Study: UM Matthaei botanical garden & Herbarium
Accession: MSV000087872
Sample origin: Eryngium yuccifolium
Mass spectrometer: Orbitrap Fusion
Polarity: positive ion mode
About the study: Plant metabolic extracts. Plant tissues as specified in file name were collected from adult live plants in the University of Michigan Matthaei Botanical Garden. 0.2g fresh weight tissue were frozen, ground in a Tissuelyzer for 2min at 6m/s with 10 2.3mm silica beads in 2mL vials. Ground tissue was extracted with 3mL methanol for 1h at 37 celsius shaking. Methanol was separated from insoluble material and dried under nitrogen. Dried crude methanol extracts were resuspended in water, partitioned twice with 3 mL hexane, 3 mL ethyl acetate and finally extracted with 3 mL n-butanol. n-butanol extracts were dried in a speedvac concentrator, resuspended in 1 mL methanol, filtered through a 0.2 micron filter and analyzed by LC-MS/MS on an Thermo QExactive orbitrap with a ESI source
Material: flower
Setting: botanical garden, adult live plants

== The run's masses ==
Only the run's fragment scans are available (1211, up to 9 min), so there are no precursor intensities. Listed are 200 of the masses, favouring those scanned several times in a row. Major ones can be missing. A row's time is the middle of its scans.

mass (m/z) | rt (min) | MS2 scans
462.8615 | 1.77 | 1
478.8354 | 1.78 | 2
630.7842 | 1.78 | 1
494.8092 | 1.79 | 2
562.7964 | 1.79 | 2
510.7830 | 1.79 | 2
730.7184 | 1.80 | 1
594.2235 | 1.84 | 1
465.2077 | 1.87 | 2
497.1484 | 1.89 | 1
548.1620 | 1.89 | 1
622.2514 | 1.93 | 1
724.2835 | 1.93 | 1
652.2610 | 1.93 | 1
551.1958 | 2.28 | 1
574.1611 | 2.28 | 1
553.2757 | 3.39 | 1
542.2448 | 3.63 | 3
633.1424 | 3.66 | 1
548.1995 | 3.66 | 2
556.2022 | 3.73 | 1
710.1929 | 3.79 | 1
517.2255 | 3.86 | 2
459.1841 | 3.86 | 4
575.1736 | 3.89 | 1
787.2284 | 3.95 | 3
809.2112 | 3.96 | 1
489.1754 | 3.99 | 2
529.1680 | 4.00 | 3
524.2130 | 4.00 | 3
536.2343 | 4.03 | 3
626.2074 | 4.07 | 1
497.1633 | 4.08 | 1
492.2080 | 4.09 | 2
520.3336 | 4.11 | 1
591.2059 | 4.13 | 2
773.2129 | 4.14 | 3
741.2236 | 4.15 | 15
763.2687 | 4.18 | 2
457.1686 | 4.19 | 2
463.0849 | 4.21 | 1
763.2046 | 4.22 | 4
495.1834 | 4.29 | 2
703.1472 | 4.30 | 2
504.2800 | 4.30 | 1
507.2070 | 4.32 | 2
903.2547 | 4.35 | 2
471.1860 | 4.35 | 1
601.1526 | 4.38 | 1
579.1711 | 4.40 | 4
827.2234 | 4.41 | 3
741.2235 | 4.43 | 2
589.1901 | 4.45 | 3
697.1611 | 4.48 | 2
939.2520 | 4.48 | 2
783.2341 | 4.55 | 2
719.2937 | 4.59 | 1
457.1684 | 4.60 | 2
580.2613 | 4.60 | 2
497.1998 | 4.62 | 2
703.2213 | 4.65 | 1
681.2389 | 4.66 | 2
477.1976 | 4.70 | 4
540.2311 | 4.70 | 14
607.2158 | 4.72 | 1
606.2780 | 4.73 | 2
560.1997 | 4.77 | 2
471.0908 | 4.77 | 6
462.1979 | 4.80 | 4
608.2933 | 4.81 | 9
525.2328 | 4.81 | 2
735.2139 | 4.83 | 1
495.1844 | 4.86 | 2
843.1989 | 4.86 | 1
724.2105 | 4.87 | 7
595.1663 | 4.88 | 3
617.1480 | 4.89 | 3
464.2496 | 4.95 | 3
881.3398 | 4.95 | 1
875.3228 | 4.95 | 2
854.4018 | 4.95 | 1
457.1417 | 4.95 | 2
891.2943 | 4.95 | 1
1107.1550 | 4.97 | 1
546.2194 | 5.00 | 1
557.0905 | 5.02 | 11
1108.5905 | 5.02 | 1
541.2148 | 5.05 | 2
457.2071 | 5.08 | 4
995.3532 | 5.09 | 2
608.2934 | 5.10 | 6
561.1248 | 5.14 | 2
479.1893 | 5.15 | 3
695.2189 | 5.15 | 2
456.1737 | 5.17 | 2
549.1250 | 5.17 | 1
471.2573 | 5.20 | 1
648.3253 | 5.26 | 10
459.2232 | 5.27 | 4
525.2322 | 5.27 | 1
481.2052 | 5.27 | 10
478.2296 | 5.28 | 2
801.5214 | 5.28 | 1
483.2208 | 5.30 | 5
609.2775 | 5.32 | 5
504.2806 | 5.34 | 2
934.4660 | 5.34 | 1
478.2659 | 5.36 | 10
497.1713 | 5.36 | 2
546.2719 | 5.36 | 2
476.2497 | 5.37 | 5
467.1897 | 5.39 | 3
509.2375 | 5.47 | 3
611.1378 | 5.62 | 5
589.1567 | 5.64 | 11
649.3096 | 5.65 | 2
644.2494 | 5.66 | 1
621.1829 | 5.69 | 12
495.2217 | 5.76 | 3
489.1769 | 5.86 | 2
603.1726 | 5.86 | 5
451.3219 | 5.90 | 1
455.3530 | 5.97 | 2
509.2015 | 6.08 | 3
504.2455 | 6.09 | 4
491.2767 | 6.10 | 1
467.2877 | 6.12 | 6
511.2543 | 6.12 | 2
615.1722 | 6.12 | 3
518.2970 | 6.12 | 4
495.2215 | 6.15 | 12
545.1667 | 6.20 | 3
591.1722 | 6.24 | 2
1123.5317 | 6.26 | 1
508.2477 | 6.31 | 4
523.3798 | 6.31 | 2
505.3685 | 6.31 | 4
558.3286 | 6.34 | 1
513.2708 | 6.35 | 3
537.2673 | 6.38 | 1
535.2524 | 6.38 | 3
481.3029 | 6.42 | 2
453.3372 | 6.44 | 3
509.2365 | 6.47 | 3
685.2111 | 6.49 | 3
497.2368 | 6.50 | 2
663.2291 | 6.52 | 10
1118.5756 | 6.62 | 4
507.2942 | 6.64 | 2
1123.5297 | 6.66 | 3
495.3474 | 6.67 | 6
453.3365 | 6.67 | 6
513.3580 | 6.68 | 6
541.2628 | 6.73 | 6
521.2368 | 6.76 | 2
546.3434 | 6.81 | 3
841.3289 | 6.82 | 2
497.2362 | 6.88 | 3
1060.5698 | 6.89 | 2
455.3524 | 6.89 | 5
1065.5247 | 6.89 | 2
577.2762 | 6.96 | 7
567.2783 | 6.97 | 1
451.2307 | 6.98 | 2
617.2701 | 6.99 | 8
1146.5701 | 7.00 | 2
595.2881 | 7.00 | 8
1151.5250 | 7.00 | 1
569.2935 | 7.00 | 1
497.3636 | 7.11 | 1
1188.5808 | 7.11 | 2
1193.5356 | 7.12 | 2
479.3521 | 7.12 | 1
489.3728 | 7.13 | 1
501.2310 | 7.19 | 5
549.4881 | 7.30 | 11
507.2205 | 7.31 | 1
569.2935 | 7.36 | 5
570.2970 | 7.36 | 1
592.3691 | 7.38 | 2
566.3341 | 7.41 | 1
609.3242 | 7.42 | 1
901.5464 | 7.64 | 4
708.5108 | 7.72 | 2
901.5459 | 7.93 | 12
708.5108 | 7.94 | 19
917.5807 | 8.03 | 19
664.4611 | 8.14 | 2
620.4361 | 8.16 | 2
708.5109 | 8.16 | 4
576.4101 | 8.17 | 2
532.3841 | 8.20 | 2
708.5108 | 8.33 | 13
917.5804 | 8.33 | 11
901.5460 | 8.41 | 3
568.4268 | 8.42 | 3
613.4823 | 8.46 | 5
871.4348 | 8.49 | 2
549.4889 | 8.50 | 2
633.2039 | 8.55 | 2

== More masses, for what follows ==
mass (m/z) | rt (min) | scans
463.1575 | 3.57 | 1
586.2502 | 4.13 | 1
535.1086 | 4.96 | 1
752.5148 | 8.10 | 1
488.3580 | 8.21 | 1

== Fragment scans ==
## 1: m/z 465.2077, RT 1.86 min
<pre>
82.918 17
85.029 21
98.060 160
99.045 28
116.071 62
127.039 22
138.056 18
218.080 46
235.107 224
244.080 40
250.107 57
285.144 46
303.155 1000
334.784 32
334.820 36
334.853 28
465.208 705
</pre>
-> Tentatively COC1=C(NC(CCC(N)=O)COC2OC(CO)C(O)C(O)C2O)CC(O)(CO)CC1=O or a related isomer (C19H32N2O11, [M+H]+).
Peak formulas, by exact mass: 98.060 = C5H8NO+ | 116.071 = C5H10NO2+ | 218.080 = C12H12NO3+ | 235.107 = C12H15N2O3+ | 250.107 = C13H16NO4+ | 285.144 = C13H21N2O5+ | 303.155 = C13H23N2O6+ | 465.208 = C19H33N2O11+ precursor
Chance of each structure for C19H32N2O11 [M+H]+: COC1=C(NC(CCC(N)=O)COC2OC(CO)C(O)C(O)C2O)CC(O)(CO)CC1=O: 0.26 | COC1=C(NC(CCC(N)=O)COC2C(CO)OC(O)C(O)C2O)CC(O)(CO)CC1=O: 0.13 | none of these: 0.61

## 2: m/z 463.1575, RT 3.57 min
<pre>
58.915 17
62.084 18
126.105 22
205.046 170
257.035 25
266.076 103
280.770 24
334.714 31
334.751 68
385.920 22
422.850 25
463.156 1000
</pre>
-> [M+Na]+ of C21H28O10; best candidate, uncertain: COc1cc(C(O)C(CO)Oc2c(OC)cc(C(O)C(O)CO)cc2OC)ccc1O. This scan alone may not settle the call.
Peak formulas, by exact mass: 205.046 = C9H10NaO4+ | 266.076 = C11H15NaO6+• | 463.156 = C21H28NaO10+ precursor
Chance of each structure for C21H28O10 [M+Na]+: COc1cc(C(O)C(CO)Oc2c(OC)cc(C(O)C(O)CO)cc2OC)ccc1O: 0.55 | none of these: 0.45

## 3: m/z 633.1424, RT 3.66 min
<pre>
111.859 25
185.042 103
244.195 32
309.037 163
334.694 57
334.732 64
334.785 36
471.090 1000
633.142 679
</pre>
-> [M+Na]+ of C27H30O16; probably kaempferol 3,7-di-O-glucoside, O=c1c(OC2OC(CO)C(O)C(O)C2O)c(-c2ccc(O)cc2)oc2cc(OC3OC(CO)C(O)C(O)C3O)cc(O)c12 or a near isomer. Likely class: Flavonoids.
Peak formulas, by exact mass: 185.042 = C6H10NaO5+ | 309.037 = C15H10NaO6+ | 471.090 = C21H20NaO11+ | 633.142 = C27H30NaO16+ precursor
Chance of each structure for C27H30O16 [M+Na]+: kaempferol 3,7-di-O-glucoside, O=c1c(OC2OC(CO)C(O)C(O)C2O)c(-c2ccc(O)cc2)oc2cc(OC3OC(CO)C(O)C(O)C3O)cc(O)c12: 0.16 | Cyanidin-3,5-di-O-glucoside, [O-]c1cc(-c2[o+]c3cc(O)cc(OC4OC(CO)C(O)C(O)C4O)c3cc2OC2OC(CO)C(O)C(O)C2O)ccc1O: 0.10 | none of these: 0.74

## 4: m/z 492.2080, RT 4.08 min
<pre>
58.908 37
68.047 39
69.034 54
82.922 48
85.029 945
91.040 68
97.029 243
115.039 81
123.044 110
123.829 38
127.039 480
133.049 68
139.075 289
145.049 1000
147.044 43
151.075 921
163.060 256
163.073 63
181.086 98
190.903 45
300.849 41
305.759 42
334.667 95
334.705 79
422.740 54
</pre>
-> [M+NH4]+ of C21H30O12; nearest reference C=CCc1ccc(OC2OC(COC3OC(CO)C(O)C(O)C3O)C(O)C(O)C2O)c(O)c1, or a close isomer. The isomer 4-Allyl-o-phenylenebis(beta-D-glucopyranoside) (C=CCc1ccc(OC2OC(CO)C(O)C(O)C2O)c(OC2OC(CO)C(O)C(O)C2O)c1) fits about as well. (Organooxygen compounds).
Peak formulas, by exact mass: 69.034 = C4H5O+ | 85.029 = C4H5O2+ | 91.040 = C3H7O3+ | 97.029 = C5H5O2+ | 123.044 = C7H7O2+ | 127.039 = C6H7O3+ | 145.049 = C6H9O4+ | 151.075 = C9H11O2+ | 163.060 = C6H11O5+

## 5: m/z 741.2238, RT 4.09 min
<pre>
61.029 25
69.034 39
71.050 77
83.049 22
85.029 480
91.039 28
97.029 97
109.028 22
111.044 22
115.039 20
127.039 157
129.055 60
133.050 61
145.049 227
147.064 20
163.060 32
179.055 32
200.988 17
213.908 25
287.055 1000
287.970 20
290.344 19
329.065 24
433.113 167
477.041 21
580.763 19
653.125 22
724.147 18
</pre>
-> [M+H]+ of C33H40O19. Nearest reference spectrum Grosvenorine, CC1OC(Oc2c(-c3ccc(O)cc3)oc3cc(OC4OC(C)C(O)C(O)C4OC4OC(CO)C(O)C(O)C4O)cc(O)c3c2=O)C(O)C(O)C1O; the fit is partial, so an isomer is as likely. Compound class: Flavonoids.
Peak formulas, by exact mass: 71.050 = C4H7O+ | 85.029 = C4H5O2+ | 111.044 = C6H7O2+ | 127.039 = C6H7O3+ | 129.055 = C6H9O3+ | 145.049 = C6H9O4+ | 147.064 = C6H11O4+ | 287.055 = C15H11O6+ | 433.113 = C21H21O10+

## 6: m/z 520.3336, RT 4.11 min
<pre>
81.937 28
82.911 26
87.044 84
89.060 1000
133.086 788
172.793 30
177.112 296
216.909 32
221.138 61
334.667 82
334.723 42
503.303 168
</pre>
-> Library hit: undecaethylene glycol; C22H46O12; [M+NH4]+; OCCOCCOCCOCCOCCOCCOCCOCCOCCOCCOCCO. (Organic oxygen compounds > Organooxygen compounds).
Peak formulas, by exact mass: 87.044 = C4H7O2+ | 89.060 = C4H9O2+ | 133.086 = C6H13O3+ | 177.112 = C8H17O4+ | 221.138 = C10H21O5+

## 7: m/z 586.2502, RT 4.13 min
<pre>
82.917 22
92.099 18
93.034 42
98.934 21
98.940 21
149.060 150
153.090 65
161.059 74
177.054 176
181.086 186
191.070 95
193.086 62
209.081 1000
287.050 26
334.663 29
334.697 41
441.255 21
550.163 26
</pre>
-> Tentatively Citrusin B, COc1cc(C(O)C(CO)Oc2c(OC)cc(C=CCO)cc2OC)ccc1OC1OC(CO)C(O)C(O)C1O or a related isomer (C27H36O13, [M+NH4]+).
Peak formulas, by exact mass: 93.034 = C6H5O+ | 149.060 = C9H9O2+ | 153.090 = C9H13O2+ | 161.059 = C10H9O2+ | 177.054 = C10H9O3+ | 181.086 = C10H13O3+ | 191.070 = C11H11O3+ | 193.086 = C11H13O3+ | 209.081 = C11H13O4+
Chance of each structure for C27H36O13 [M+NH4]+: Citrusin B, COc1cc(C(O)C(CO)Oc2c(OC)cc(C=CCO)cc2OC)ccc1OC1OC(CO)C(O)C(O)C1O: 0.30 | Guaiacylglycerol beta-sinapyl ether 7-O-glucoside, COc1cc(C(OC2OC(CO)C(O)C(O)C2O)C(CO)Oc2c(OC)cc(C=CCO)cc2OC)ccc1O: 0.11 | COc1cc(C(O)C(CO)Oc2c(OC)cc(C=CCOC3OC(CO)C(O)C(O)C3O)cc2OC)ccc1O: 0.03 | none of these: 0.56

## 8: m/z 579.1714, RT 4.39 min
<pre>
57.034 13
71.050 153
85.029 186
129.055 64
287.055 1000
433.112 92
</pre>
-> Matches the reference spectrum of Kaempferitrin. Formula C27H30O14, ion [M+H]+, structure CC1OC(Oc2cc(O)c3c(=O)c(OC4OC(C)C(O)C(O)C4O)c(-c4ccc(O)cc4)oc3c2)C(O)C(O)C1O. Regioisomers cannot be ruled out by MS2. (Phenylpropanoids and polyketides / Flavonoids).
Peak formulas, by exact mass: 57.034 = C3H5O+ | 71.050 = C4H7O+ | 85.029 = C4H5O2+ | 129.055 = C6H9O3+ | 287.055 = C15H11O6+ | 433.112 = C21H21O10+

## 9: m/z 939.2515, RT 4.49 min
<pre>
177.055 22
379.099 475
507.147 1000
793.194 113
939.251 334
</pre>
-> Tentatively COc1cc(C=CC(=O)OCC2OC(OC3C(O)C(C)OC(Oc4cc(O)c5c(=O)c(OC6OC(C)C(O)C(O)C6O)c(-c6ccc(O)cc6)oc5c4)C3O)C(O)C(O)C2O)ccc1O or a related isomer (C43H48O22, [M+Na]+). Likely class: Flavonoids.
Peak formulas, by exact mass: 379.099 = C16H20NaO9+ | 793.194 = C37H38NaO18+ | 939.251 = C43H48NaO22+ precursor
Chance of each structure for C43H48O22 [M+Na]+: COc1cc(C=CC(=O)OCC2OC(OC3C(O)C(C)OC(Oc4cc(O)c5c(=O)c(OC6OC(C)C(O)C(O)C6O)c(-c6ccc(O)cc6)oc5c4)C3O)C(O)C(O)C2O)ccc1O: 0.13 | COc1cc(C=CC(=O)OCC2OC(OC3C(Oc4cc(O)c5c(=O)c(OC6OC(C)C(O)C(O)C6O)c(-c6ccc(O)cc6)oc5c4)OC(C)C(O)C3O)C(O)C(O)C2O)ccc1O (in silico): 0.03 | none of these: 0.84

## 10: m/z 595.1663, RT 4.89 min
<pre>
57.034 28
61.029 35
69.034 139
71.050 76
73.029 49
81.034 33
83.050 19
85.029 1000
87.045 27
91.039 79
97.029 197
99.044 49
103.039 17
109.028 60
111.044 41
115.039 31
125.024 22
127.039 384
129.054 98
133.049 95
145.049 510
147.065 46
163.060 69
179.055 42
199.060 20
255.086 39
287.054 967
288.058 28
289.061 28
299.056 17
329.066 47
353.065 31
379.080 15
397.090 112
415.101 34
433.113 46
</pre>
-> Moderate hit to Kaempferol-3-O-glucosyl(1-2)rhamnoside, c1cc(O)ccc1-c1oc2cc(O)cc(O)c2c(=O)c1OC1OC(C)C(O)C(O)C1OC1OC(CO)C(O)C(O)C1O; C27H30O15 as [M+H]+. The formula is firmer than the structure. Compound class: Phenylpropanoids and polyketides > Flavonoids.
Peak formulas, by exact mass: 57.034 = C3H5O+ | 61.029 = C2H5O2+ | 69.034 = C4H5O+ | 71.050 = C4H7O+ | 73.029 = C3H5O2+ | 81.034 = C5H5O+ | 83.050 = C5H7O+ | 85.029 = C4H5O2+ | 87.045 = C4H7O2+ | 97.029 = C5H5O2+ | 99.044 = C5H7O2+ | 103.039 = C4H7O3+ | 111.044 = C6H7O2+ | 127.039 = C6H7O3+ | 129.054 = C6H9O3+ | 145.049 = C6H9O4+ | 147.065 = C6H11O4+ | 163.060 = C6H11O5+ | 255.086 = C12H15O6+ | 287.054 = C15H11O6+ | 299.056 = C16H11O6+ | 329.066 = C17H13O7+ | 353.065 = C19H13O7+ | 433.113 = C21H21O10+

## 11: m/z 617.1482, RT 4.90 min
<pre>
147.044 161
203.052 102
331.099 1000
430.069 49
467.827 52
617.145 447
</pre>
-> Appears at about the same time as scan 10, and together they fit one molecule, C27H30O15, as [M+H]+ there and [M+Na]+ here. From this scan alone: [M+Na]+ of C27H30O15; probably kaempferol-3-O-rutinoside, CC1OC(OCC2OC(Oc3c(-c4ccc(O)cc4)oc4cc(O)cc(O)c4c3=O)C(O)C(O)C2O)C(O)C(O)C1O or a near isomer. Likely class: Flavonoids.
Peak formulas, by exact mass: 147.044 = C9H7O2+ | 203.052 = C6H12NaO6+ | 331.099 = C12H20NaO9+ | 617.145 = C27H30NaO15+ precursor
Chance of each structure for C27H30O15 [M+Na]+: kaempferol-3-O-rutinoside, CC1OC(OCC2OC(Oc3c(-c4ccc(O)cc4)oc4cc(O)cc(O)c4c3=O)C(O)C(O)C2O)C(O)C(O)C1O: 0.48 | Datiscetin-3-O-rutinoside, CC1OC(OCC2OC(Oc3c(-c4ccccc4O)oc4cc(O)cc(O)c4c3=O)C(O)C(O)C2O)C(O)C(O)C1O: 0.09 | Kaempferol-7-O-neohesperidoside, CC1OC(OC2C(Oc3c(-c4ccc(O)cc4)oc4cc(O)cc(O)c4c3=O)OC(CO)C(O)C2O)C(O)C(O)C1O: 0.08 | Multiflorin B, CC1OC(Oc2c(-c3ccc(O)cc3)oc3cc(O)cc(O)c3c2=O)C(O)C(O)C1OC1OC(CO)C(O)C(O)C1O: 0.05 | none of these: 0.30

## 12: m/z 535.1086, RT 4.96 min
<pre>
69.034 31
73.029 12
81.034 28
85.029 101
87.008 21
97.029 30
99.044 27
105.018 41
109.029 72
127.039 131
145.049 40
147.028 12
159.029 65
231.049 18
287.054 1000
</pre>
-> [M+H]+ of C24H22O14; probably UNII-Y21Y84KXUM, O=C(O)CC(=O)OCC1OC(Oc2c(-c3ccc(O)cc3)oc3cc(O)cc(O)c3c2=O)C(O)C(O)C1O or a near isomer. Likely class: Flavonoids.
Peak formulas, by exact mass: 85.029 = C4H5O2+ | 105.018 = C3H5O4+ | 109.029 = C6H5O2+ | 127.039 = C6H7O3+ | 159.029 = C6H7O5+ | 287.054 = C15H11O6+

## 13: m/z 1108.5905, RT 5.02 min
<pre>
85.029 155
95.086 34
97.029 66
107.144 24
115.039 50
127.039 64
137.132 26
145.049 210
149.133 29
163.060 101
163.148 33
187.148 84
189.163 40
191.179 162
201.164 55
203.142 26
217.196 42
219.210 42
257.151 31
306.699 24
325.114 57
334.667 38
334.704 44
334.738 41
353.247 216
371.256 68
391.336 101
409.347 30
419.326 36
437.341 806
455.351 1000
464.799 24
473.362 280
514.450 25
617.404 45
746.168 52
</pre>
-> Tentatively CC1(C)CCC2(C(=O)OC3OC(CO)C(O)C(O)C3O)CCC3(C)C(=CCC4C5(C)CCC(OC6OCC(O)C(OC7OC(CO)C(O)C(O)C7O)C6OC6OC(CO)C(O)C(O)C6O)C(C)(CO)C5CCC43C)C2C1 or a related isomer (C53H86O23, [M+NH4]+). Likely class: Prenol lipids.
Peak formulas, by exact mass: 85.029 = C4H5O2+ | 97.029 = C5H5O2+ | 115.039 = C5H7O3+ | 127.039 = C6H7O3+ | 145.049 = C6H9O4+ | 163.060 = C6H11O5+ | 187.148 = C14H19+ | 191.179 = C14H23+ | 201.164 = C15H21+ | 217.196 = C16H25+ | 219.210 = C16H27+ | 325.114 = C12H21O10+ | 353.247 = C24H33O2+ | 391.336 = C29H43+ | 437.341 = C30H45O2+ | 455.351 = C30H47O3+ | 473.362 = C30H49O4+ | 617.404 = C36H57O8+

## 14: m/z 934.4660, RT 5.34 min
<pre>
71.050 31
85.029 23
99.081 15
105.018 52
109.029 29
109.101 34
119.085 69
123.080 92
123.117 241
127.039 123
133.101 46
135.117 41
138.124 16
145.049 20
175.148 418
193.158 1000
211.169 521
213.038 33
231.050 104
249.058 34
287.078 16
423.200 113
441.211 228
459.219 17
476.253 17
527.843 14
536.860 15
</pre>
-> Tentatively CC1=CC(=O)CC(C)(C)C1CCC(C)OC1OC(COC(=O)CC(=O)O)C(O)C(O)C1O or a related isomer (C22H34O10, [2M+NH4]+). Likely class: Fatty Acyls. Another ion of the same compound would help confirm this.
Peak formulas, by exact mass: 105.018 = C3H5O4+ | 119.085 = C9H11+ | 123.080 = C8H11O+ | 123.117 = C9H15+ | 127.039 = C6H7O3+ | 133.101 = C10H13+ | 135.117 = C10H15+ | 175.148 = C13H19+ | 193.158 = C13H21O+ | 211.169 = C13H23O2+ | 231.050 = C9H11O7+ | 423.200 = C22H31O8+ | 441.211 = C22H33O9+

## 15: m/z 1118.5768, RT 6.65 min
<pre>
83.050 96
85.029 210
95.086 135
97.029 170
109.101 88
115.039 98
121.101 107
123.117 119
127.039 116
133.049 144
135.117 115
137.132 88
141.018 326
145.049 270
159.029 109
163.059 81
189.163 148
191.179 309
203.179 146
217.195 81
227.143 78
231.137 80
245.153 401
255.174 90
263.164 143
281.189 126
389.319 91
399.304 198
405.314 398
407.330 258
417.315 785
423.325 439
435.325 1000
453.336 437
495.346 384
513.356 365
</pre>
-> Tentatively Aesculioside IIf, CC=C(C)C(=O)OC1C(OC(C)=O)C2(CO)C(CC1(C)C)C1=CCC3C4(C)CCC(OC5OC(C(=O)O)C(O)C(OC6OC(CO)C(O)C6O)C5OC5OC(CO)C(O)C(O)C5O)C(C)(C)C4CCC3(C)C1(C)C(O)C2O or a related isomer (C54H84O23, [M+NH4]+). Likely class: Prenol lipids.
Peak formulas, by exact mass: 83.050 = C5H7O+ | 85.029 = C4H5O2+ | 95.086 = C7H11+ | 97.029 = C5H5O2+ | 109.101 = C8H13+ | 115.039 = C5H7O3+ | 121.101 = C9H13+ | 123.117 = C9H15+ | 127.039 = C6H7O3+ | 133.049 = C5H9O4+ | 135.117 = C10H15+ | 137.132 = C10H17+ | 141.018 = C6H5O4+ | 145.049 = C6H9O4+ | 159.029 = C6H7O5+ | 163.059 = C6H11O5+ | 189.163 = C14H21+ | 191.179 = C14H23+ | 203.179 = C15H23+ | 217.195 = C16H25+ | 227.143 = C16H19O+ | 231.137 = C15H19O2+ | 245.153 = C16H21O2+ | 255.174 = C18H23O+ | 263.164 = C16H23O3+ | 281.189 = C20H25O+ | 389.319 = C29H41+ | 399.304 = C30H39+ | 405.314 = C29H41O+ | 407.330 = C29H43O+ | 417.315 = C30H41O+ | 423.325 = C29H43O2+ | 435.325 = C30H43O2+ | 453.336 = C30H45O3+ | 495.346 = C32H47O4+ | 513.356 = C32H49O5+

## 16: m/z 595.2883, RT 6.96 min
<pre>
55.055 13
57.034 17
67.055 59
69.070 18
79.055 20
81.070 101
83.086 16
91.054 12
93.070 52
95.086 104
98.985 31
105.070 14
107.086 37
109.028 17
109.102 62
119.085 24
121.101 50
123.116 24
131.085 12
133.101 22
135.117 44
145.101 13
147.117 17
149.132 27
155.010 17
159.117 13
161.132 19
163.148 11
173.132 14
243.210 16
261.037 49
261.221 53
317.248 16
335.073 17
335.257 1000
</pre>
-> Probably LPI 18:3, C27H47O12P, as [M+H]+.
Peak formulas, by exact mass: 67.055 = C5H7+ | 81.070 = C6H9+ | 93.070 = C7H9+ | 95.086 = C7H11+ | 109.102 = C8H13+ | 121.101 = C9H13+ | 135.117 = C10H15+ | 261.037 = C6H14O9P+ | 261.221 = C18H29O+ | 335.257 = C21H35O3+

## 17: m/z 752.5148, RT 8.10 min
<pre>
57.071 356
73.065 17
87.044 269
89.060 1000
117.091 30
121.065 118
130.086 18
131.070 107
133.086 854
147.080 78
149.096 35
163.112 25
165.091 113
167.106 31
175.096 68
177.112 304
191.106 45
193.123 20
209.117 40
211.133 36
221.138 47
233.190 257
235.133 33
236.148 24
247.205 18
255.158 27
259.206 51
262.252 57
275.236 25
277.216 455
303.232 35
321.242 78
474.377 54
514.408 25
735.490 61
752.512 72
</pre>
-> Likely CC(C)(C)CC(C)(C)c1ccc(OCCOCCOCCOCCOCCOCCOCCOCCOCCOCCOCCOCCO)cc1 (C38H70O13, [M+NH4]+). Likely class: Benzene and substituted derivatives.
Peak formulas, by exact mass: 57.071 = C4H9+ | 87.044 = C4H7O2+ | 89.060 = C4H9O2+ | 121.065 = C8H9O+ | 131.070 = C6H11O3+ | 133.086 = C6H13O3+ | 147.080 = C10H11O+ | 165.091 = C10H13O2+ | 175.096 = C8H15O4+ | 177.112 = C8H17O4+ | 191.106 = C12H15O2+ | 221.138 = C10H21O5+ | 233.190 = C16H25O+ | 259.206 = C18H27O+ | 262.252 = C18H32N+ | 277.216 = C18H29O2+ | 321.242 = C20H33O3+ | 474.377 = C26H52NO6+ | 735.490 = C38H71O13+ loss of NH3 | 752.512 = C38H74NO13+ precursor
Chance of each structure for C38H70O13 [M+NH4]+: CC(C)(C)CC(C)(C)c1ccc(OCCOCCOCCOCCOCCOCCOCCOCCOCCOCCOCCOCCO)cc1: 0.73 | CCCCCCCCc1ccc(OCCOCCOCCOCCOCCOCCOCCOCCOCCOCCOCCOCCO)cc1: 0.04 | none of these: 0.23

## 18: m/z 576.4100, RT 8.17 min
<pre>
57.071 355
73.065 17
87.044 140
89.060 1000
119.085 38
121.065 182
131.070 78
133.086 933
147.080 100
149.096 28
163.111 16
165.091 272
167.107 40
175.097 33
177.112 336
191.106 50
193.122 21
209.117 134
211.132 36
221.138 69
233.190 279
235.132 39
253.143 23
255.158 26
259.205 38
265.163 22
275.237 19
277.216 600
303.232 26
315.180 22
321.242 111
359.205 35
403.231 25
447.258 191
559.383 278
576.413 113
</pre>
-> [M+NH4]+ of C30H54O9; best candidate, uncertain: Anapoe-X-114, CC(C)(C)CC(C)(C)c1ccc(OCCOCCOCCOCCOCCOCCOCCOCCO)cc1.
Peak formulas, by exact mass: 57.071 = C4H9+ | 87.044 = C4H7O2+ | 89.060 = C4H9O2+ | 121.065 = C8H9O+ | 131.070 = C6H11O3+ | 133.086 = C6H13O3+ | 147.080 = C10H11O+ | 165.091 = C10H13O2+ | 177.112 = C8H17O4+ | 191.106 = C12H15O2+ | 209.117 = C12H17O3+ | 221.138 = C10H21O5+ | 233.190 = C16H25O+ | 277.216 = C18H29O2+ | 447.258 = C22H39O9+ | 559.383 = C30H55O9+ loss of NH3 | 576.413 = C30H58NO9+ precursor
Chance of each structure for C30H54O9 [M+NH4]+: Anapoe-X-114, CC(C)(C)CC(C)(C)c1ccc(OCCOCCOCCOCCOCCOCCOCCOCCO)cc1: 0.54 | CCCCCCCCc1ccc(OCCOCCOCCOCCOCCOCCOCCOCCO)cc1: 0.11 | none of these: 0.35

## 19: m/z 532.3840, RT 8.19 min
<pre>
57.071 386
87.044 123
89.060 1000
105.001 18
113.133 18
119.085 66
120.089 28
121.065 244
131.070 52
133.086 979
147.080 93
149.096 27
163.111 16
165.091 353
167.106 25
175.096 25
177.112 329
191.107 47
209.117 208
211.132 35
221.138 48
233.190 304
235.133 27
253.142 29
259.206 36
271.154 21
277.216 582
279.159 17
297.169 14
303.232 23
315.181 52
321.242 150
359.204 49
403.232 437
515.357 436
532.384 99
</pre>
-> Likely CC(C)(C)CC(C)(C)c1ccc(OCCOCCOCCOCCOCCOCCOCCO)cc1 (C28H50O8, [M+NH4]+). Likely class: Benzene and substituted derivatives.
Peak formulas, by exact mass: 57.071 = C4H9+ | 87.044 = C4H7O2+ | 119.085 = C9H11+ | 121.065 = C8H9O+ | 131.070 = C6H11O3+ | 147.080 = C10H11O+ | 165.091 = C10H13O2+ | 191.107 = C12H15O2+ | 209.117 = C12H17O3+ | 233.190 = C16H25O+ | 277.216 = C18H29O2+ | 315.181 = C16H27O6+ | 403.232 = C20H35O8+ | 515.357 = C28H51O8+ loss of NH3 | 532.384 = C28H54NO8+ precursor
Chance of each structure for C28H50O8 [M+NH4]+: CC(C)(C)CC(C)(C)c1ccc(OCCOCCOCCOCCOCCOCCOCCO)cc1: 0.79 | none of these: 0.21

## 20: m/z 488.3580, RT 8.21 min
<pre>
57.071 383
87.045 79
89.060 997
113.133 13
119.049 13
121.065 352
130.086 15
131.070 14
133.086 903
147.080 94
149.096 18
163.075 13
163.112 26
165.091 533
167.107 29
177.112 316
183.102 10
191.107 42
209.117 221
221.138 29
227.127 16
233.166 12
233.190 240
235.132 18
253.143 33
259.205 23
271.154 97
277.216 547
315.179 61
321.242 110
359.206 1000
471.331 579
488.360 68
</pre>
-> Likely CC(C)(C)CC(C)(C)c1ccc(OCCOCCOCCOCCOCCOCCO)cc1 (C26H46O7, [M+NH4]+). Likely class: Benzene and substituted derivatives.
Peak formulas, by exact mass: 57.071 = C4H9+ | 87.045 = C4H7O2+ | 121.065 = C8H9O+ | 147.080 = C10H11O+ | 165.091 = C10H13O2+ | 191.107 = C12H15O2+ | 209.117 = C12H17O3+ | 233.190 = C16H25O+ | 271.154 = C14H23O5+ | 315.179 = C16H27O6+ | 359.206 = C18H31O7+ | 471.331 = C26H47O7+ loss of NH3 | 488.360 = C26H50NO7+ precursor
Chance of each structure for C26H46O7 [M+NH4]+: CC(C)(C)CC(C)(C)c1ccc(OCCOCCOCCOCCOCCOCCO)cc1: 0.78 | none of these: 0.22

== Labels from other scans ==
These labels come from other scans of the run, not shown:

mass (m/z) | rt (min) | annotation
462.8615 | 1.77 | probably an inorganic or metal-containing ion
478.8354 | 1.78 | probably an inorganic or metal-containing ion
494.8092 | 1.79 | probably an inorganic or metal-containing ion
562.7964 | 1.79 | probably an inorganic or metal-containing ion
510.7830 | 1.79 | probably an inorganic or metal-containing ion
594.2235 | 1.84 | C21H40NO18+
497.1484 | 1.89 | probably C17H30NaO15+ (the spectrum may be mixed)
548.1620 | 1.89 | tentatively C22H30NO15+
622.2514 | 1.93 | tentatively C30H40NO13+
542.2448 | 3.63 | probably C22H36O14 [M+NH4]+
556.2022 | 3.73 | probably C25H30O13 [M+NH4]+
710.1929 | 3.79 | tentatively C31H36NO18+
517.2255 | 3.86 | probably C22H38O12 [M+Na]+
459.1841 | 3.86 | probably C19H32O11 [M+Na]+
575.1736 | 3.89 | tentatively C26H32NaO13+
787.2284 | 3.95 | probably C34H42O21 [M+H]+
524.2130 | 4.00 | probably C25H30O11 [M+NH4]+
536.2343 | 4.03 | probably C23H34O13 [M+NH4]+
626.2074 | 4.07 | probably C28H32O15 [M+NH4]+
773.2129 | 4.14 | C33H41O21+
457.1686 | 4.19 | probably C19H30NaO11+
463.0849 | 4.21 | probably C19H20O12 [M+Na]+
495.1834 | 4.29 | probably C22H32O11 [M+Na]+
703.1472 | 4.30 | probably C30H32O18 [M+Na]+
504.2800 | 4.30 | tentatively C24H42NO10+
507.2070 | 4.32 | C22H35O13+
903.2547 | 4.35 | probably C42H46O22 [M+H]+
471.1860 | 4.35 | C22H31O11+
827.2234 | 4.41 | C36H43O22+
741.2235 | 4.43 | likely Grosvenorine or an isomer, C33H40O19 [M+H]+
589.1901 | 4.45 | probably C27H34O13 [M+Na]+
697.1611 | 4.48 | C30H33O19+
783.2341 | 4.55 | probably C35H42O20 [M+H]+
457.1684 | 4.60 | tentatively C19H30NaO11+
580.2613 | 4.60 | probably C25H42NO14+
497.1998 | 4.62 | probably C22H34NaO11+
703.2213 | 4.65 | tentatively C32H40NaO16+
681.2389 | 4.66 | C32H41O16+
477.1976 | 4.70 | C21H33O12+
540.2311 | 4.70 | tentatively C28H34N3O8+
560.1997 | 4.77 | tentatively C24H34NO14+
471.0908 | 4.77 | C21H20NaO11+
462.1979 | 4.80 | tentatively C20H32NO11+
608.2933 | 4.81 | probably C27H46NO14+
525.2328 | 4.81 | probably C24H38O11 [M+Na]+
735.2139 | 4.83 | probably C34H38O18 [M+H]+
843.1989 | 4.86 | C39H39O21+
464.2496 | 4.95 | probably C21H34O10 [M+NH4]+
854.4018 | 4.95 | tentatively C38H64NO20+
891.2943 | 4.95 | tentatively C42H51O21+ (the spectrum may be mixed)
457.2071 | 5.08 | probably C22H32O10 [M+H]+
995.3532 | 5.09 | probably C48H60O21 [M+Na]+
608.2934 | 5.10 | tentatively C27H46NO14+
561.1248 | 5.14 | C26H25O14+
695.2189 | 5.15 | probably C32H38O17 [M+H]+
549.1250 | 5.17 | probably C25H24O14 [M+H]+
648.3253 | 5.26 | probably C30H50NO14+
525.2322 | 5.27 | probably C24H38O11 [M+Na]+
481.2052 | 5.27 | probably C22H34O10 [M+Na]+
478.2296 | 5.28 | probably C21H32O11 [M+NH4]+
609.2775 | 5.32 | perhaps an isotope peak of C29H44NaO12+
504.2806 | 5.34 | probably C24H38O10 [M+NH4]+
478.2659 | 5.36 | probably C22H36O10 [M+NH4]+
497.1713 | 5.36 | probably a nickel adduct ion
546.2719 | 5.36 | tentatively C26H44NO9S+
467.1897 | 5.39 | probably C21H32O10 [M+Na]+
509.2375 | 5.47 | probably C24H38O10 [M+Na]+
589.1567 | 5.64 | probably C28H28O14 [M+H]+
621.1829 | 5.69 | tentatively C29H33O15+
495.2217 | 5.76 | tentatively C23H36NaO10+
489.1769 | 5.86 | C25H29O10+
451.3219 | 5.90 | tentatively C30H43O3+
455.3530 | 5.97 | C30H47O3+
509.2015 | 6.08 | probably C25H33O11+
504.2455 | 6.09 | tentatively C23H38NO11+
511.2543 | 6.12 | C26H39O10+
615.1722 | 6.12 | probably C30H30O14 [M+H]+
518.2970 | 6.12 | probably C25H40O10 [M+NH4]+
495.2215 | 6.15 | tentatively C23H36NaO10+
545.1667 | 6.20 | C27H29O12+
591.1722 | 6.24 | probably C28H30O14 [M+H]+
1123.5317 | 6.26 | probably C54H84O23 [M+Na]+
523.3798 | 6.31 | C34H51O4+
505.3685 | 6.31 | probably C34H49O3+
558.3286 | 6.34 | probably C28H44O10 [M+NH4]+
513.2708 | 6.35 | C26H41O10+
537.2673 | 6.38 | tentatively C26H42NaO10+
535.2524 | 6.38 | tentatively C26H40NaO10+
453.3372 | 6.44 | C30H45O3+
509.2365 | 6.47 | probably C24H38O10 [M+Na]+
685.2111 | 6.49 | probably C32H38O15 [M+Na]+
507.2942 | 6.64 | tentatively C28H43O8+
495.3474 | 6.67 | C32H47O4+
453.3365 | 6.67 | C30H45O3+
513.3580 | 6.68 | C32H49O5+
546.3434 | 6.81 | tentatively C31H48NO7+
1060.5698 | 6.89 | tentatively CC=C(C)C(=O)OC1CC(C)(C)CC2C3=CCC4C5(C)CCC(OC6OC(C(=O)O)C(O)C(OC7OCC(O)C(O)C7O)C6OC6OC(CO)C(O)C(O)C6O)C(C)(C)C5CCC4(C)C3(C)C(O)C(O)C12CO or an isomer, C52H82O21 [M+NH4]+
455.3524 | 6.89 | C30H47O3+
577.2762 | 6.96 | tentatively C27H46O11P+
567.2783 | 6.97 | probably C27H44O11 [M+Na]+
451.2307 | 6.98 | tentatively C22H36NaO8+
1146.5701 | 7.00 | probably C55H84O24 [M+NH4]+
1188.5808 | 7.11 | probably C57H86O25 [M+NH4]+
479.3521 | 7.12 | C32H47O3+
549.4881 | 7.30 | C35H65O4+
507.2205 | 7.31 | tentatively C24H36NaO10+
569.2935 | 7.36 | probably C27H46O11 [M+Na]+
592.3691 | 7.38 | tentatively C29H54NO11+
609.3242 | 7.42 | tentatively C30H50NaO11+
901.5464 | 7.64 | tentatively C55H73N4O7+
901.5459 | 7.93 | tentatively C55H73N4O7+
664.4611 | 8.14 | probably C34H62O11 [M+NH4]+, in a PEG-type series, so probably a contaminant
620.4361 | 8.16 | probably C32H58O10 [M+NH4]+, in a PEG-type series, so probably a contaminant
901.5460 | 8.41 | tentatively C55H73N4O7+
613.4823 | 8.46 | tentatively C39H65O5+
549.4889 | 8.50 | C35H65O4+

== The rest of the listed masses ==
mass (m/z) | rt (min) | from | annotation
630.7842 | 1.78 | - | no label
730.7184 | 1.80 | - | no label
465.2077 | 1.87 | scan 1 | tentatively COC1=C(NC(CCC(N)=O)COC2OC(CO)C(O)C(O)C2O)CC(O)(CO)CC1=O or an isomer, C19H32N2O11 [M+H]+
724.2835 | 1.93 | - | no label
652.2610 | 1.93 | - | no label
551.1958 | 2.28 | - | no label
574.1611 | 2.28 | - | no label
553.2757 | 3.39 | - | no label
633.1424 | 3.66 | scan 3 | likely kaempferol 3,7-di-O-glucoside or an isomer, C27H30O16 [M+Na]+
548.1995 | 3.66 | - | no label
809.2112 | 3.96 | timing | probably [M+Na]+ of the molecule that gives 787.2284 (C34H42O21)
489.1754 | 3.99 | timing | probably [M+H-H2O]+ of the molecule that gives 524.2130 (C25H30O11)
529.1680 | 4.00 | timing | probably [M+Na]+ of the molecule that gives 524.2130 (C25H30O11)
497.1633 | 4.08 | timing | probably [M+Na]+ of the molecule that gives 492.2080 (C21H30O12)
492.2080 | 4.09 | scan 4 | tentatively C=CCc1ccc(OC2OC(COC3OC(CO)C(O)C(O)C3O)C(O)C(O)C2O)c(O)c1 or an isomer, C21H30O12 [M+NH4]+
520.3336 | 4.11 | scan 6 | putatively undecaethylene glycol, C22H46O12 [M+NH4]+, usually a lab contaminant
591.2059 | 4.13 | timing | probably [M+Na]+ of the molecule that gives 586.2502 (tentatively Citrusin B or an isomer)
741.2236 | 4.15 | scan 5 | tentatively Grosvenorine or an isomer, C33H40O19 [M+H]+
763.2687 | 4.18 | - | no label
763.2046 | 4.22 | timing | probably [M+Na]+ of the molecule that gives 741.2236 (tentatively Grosvenorine or an isomer)
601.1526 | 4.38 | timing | probably [M+Na]+ of the molecule that gives 579.1711 (putatively Kaempferitrin or an isomer)
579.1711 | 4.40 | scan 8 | putatively Kaempferitrin or an isomer, C27H30O14 [M+H]+
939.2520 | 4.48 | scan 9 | tentatively COc1cc(C=CC(=O)OCC2OC(OC3C(O)C(C)OC(Oc4cc(O)c5c(=O)c(OC6OC(C)C(O)C(O)C6O)c(-c6ccc(O)cc6)oc5c4)C3O)C(O)C(O)C2O)ccc1O or an isomer, C43H48O22 [M+Na]+
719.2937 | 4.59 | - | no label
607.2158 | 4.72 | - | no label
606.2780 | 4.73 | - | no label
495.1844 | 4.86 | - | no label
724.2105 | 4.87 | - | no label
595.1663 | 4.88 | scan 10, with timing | tentatively Kaempferol-3-O-glucosyl(1-2)rhamnoside or an isomer, C27H30O15 [M+H]+, though it may just be [M+H]+ of the molecule that gives 617.1480 (likely kaempferol-3-O-rutinoside or an isomer)
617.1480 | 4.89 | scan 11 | likely kaempferol-3-O-rutinoside or an isomer, C27H30O15 [M+Na]+
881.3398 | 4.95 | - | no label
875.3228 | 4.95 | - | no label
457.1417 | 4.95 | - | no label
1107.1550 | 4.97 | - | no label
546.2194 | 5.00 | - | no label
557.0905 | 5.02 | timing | probably [M+Na]+ of the molecule that gives 535.1086 (likely UNII-Y21Y84KXUM or an isomer)
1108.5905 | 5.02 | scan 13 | tentatively CC1(C)CCC2(C(=O)OC3OC(CO)C(O)C(O)C3O)CCC3(C)C(=CCC4C5(C)CCC(OC6OCC(O)C(OC7OC(CO)C(O)C(O)C7O)C6OC6OC(CO)C(O)C(O)C6O)C(C)(CO)C5CCC43C)C2C1 or an isomer, C53H86O23 [M+NH4]+
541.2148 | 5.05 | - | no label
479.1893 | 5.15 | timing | probably [M+Na]+ of the molecule that gives 457.2071 (C22H32O10)
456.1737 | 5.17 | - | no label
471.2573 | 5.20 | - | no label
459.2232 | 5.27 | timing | probably [M+H]+ of the molecule that gives 934.4660 (C22H34O10)
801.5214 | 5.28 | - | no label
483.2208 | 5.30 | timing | probably [M+Na]+ of the molecule that gives 478.2659 (C22H36O10)
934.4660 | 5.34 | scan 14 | tentatively CC1=CC(=O)CC(C)(C)C1CCC(C)OC1OC(COC(=O)CC(=O)O)C(O)C(O)C1O or an isomer, C22H34O10 [2M+NH4]+
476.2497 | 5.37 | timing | probably [M+NH4]+ of the molecule that gives 934.4660 (C22H34O10)
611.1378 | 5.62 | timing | probably [M+Na]+ of the molecule that gives 589.1567 (C28H28O14)
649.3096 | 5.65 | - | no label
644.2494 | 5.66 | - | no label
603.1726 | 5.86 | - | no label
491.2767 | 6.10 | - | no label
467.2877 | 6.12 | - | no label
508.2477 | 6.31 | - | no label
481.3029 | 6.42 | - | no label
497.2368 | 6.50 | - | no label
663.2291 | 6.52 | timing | probably [M+H]+ of the molecule that gives 685.2111 (C32H38O15)
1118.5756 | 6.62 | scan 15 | tentatively Aesculioside IIf or an isomer, C54H84O23 [M+NH4]+
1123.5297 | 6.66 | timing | probably [M+Na]+ of the molecule that gives 1118.5756 (tentatively Aesculioside IIf or an isomer)
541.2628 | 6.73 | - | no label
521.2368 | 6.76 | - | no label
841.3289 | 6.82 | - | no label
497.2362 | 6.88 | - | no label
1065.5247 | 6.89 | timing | probably [M+Na]+ of the molecule that gives 1060.5698 (C52H82O21)
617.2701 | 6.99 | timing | probably [M+Na]+ of the molecule that gives 595.2881 (likely LPI 18:3)
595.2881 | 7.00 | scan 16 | likely LPI 18:3, C27H47O12P [M+H]+
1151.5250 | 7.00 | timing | probably [M+Na]+ of the molecule that gives 1146.5701 (C55H84O24)
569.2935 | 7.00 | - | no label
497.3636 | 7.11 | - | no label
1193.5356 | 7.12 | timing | probably [M+Na]+ of the molecule that gives 1188.5808 (C57H86O25)
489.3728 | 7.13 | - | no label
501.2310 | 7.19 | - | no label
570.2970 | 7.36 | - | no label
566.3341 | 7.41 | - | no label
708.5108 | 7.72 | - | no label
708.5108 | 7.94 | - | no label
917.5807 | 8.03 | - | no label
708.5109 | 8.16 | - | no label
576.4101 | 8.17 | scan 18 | tentatively Anapoe-X-114, C30H54O9 [M+NH4]+, usually a lab contaminant
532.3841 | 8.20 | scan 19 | likely CC(C)(C)CC(C)(C)c1ccc(OCCOCCOCCOCCOCCOCCOCCO)cc1, C28H50O8 [M+NH4]+, usually a lab contaminant
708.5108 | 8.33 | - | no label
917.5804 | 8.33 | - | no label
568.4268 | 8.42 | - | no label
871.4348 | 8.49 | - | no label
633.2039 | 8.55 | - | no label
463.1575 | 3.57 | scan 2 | tentatively COc1cc(C(O)C(CO)Oc2c(OC)cc(C(O)C(O)CO)cc2OC)ccc1O, C21H28O10 [M+Na]+
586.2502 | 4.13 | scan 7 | tentatively Citrusin B or an isomer, C27H36O13 [M+NH4]+
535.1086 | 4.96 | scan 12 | likely UNII-Y21Y84KXUM or an isomer, C24H22O14 [M+H]+
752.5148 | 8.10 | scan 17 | likely CC(C)(C)CC(C)(C)c1ccc(OCCOCCOCCOCCOCCOCCOCCOCCOCCOCCOCCOCCO)cc1, C38H70O13 [M+NH4]+, usually a lab contaminant
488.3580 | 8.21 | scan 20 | likely CC(C)(C)CC(C)(C)c1ccc(OCCOCCOCCOCCOCCOCCO)cc1, C26H46O7 [M+NH4]+, usually a lab contaminant

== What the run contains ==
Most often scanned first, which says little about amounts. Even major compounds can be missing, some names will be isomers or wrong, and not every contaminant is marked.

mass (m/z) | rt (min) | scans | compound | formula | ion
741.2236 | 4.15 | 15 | tentatively Grosvenorine or an isomer | C33H40O19 | [M+H]+
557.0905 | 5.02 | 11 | likely UNII-Y21Y84KXUM or an isomer | C24H22O14 | probably [M+Na]+
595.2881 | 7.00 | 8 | likely LPI 18:3 | C27H47O12P | [M+H]+
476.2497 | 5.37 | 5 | tentatively CC1=CC(=O)CC(C)(C)C1CCC(C)OC1OC(COC(=O)CC(=O)O)C(O)C(O)C1O or an isomer | C22H34O10 | probably [M+NH4]+
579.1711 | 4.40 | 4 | putatively Kaempferitrin or an isomer | C27H30O14 | [M+H]+
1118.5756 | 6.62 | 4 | tentatively Aesculioside IIf or an isomer | C54H84O23 | [M+NH4]+
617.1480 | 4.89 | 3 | likely kaempferol-3-O-rutinoside or an isomer | C27H30O15 | [M+Na]+
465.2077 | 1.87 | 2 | tentatively COC1=C(NC(CCC(N)=O)COC2OC(CO)C(O)C(O)C2O)CC(O)(CO)CC1=O or an isomer | C19H32N2O11 | [M+H]+
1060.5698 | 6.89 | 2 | tentatively CC=C(C)C(=O)OC1CC(C)(C)CC2C3=CCC4C5(C)CCC(OC6OC(C(=O)O)C(O)C(OC7OCC(O)C(O)C7O)C6OC6OC(CO)C(O)C(O)C6O)C(C)(C)C5CCC4(C)C3(C)C(O)C(O)C12CO or an isomer | C52H82O21 | [M+NH4]+
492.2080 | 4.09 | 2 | tentatively C=CCc1ccc(OC2OC(COC3OC(CO)C(O)C(O)C3O)C(O)C(O)C2O)c(O)c1 or an isomer | C21H30O12 | [M+NH4]+
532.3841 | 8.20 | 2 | likely CC(C)(C)CC(C)(C)c1ccc(OCCOCCOCCOCCOCCOCCOCCO)cc1, usually a lab contaminant | C28H50O8 | [M+NH4]+
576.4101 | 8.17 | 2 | tentatively Anapoe-X-114, usually a lab contaminant | C30H54O9 | [M+NH4]+
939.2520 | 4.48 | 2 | tentatively COc1cc(C=CC(=O)OCC2OC(OC3C(O)C(C)OC(Oc4cc(O)c5c(=O)c(OC6OC(C)C(O)C(O)C6O)c(-c6ccc(O)cc6)oc5c4)C3O)C(O)C(O)C2O)ccc1O or an isomer | C43H48O22 | [M+Na]+
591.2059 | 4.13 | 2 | tentatively Citrusin B or an isomer | C27H36O13 | probably [M+Na]+
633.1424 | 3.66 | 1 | likely kaempferol 3,7-di-O-glucoside or an isomer | C27H30O16 | [M+Na]+
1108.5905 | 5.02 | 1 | tentatively CC1(C)CCC2(C(=O)OC3OC(CO)C(O)C(O)C3O)CCC3(C)C(=CCC4C5(C)CCC(OC6OCC(O)C(OC7OC(CO)C(O)C(O)C7O)C6OC6OC(CO)C(O)C(O)C6O)C(C)(CO)C5CCC43C)C2C1 or an isomer | C53H86O23 | [M+NH4]+
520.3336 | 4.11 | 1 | putatively undecaethylene glycol, usually a lab contaminant | C22H46O12 | [M+NH4]+
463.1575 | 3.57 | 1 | tentatively COc1cc(C(O)C(CO)Oc2c(OC)cc(C(O)C(O)CO)cc2OC)ccc1O | C21H28O10 | [M+Na]+
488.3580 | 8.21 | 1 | likely CC(C)(C)CC(C)(C)c1ccc(OCCOCCOCCOCCOCCOCCO)cc1, usually a lab contaminant | C26H46O7 | [M+NH4]+
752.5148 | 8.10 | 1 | likely CC(C)(C)CC(C)(C)c1ccc(OCCOCCOCCOCCOCCOCCOCCOCCOCCOCCOCCOCCO)cc1, usually a lab contaminant | C38H70O13 | [M+NH4]+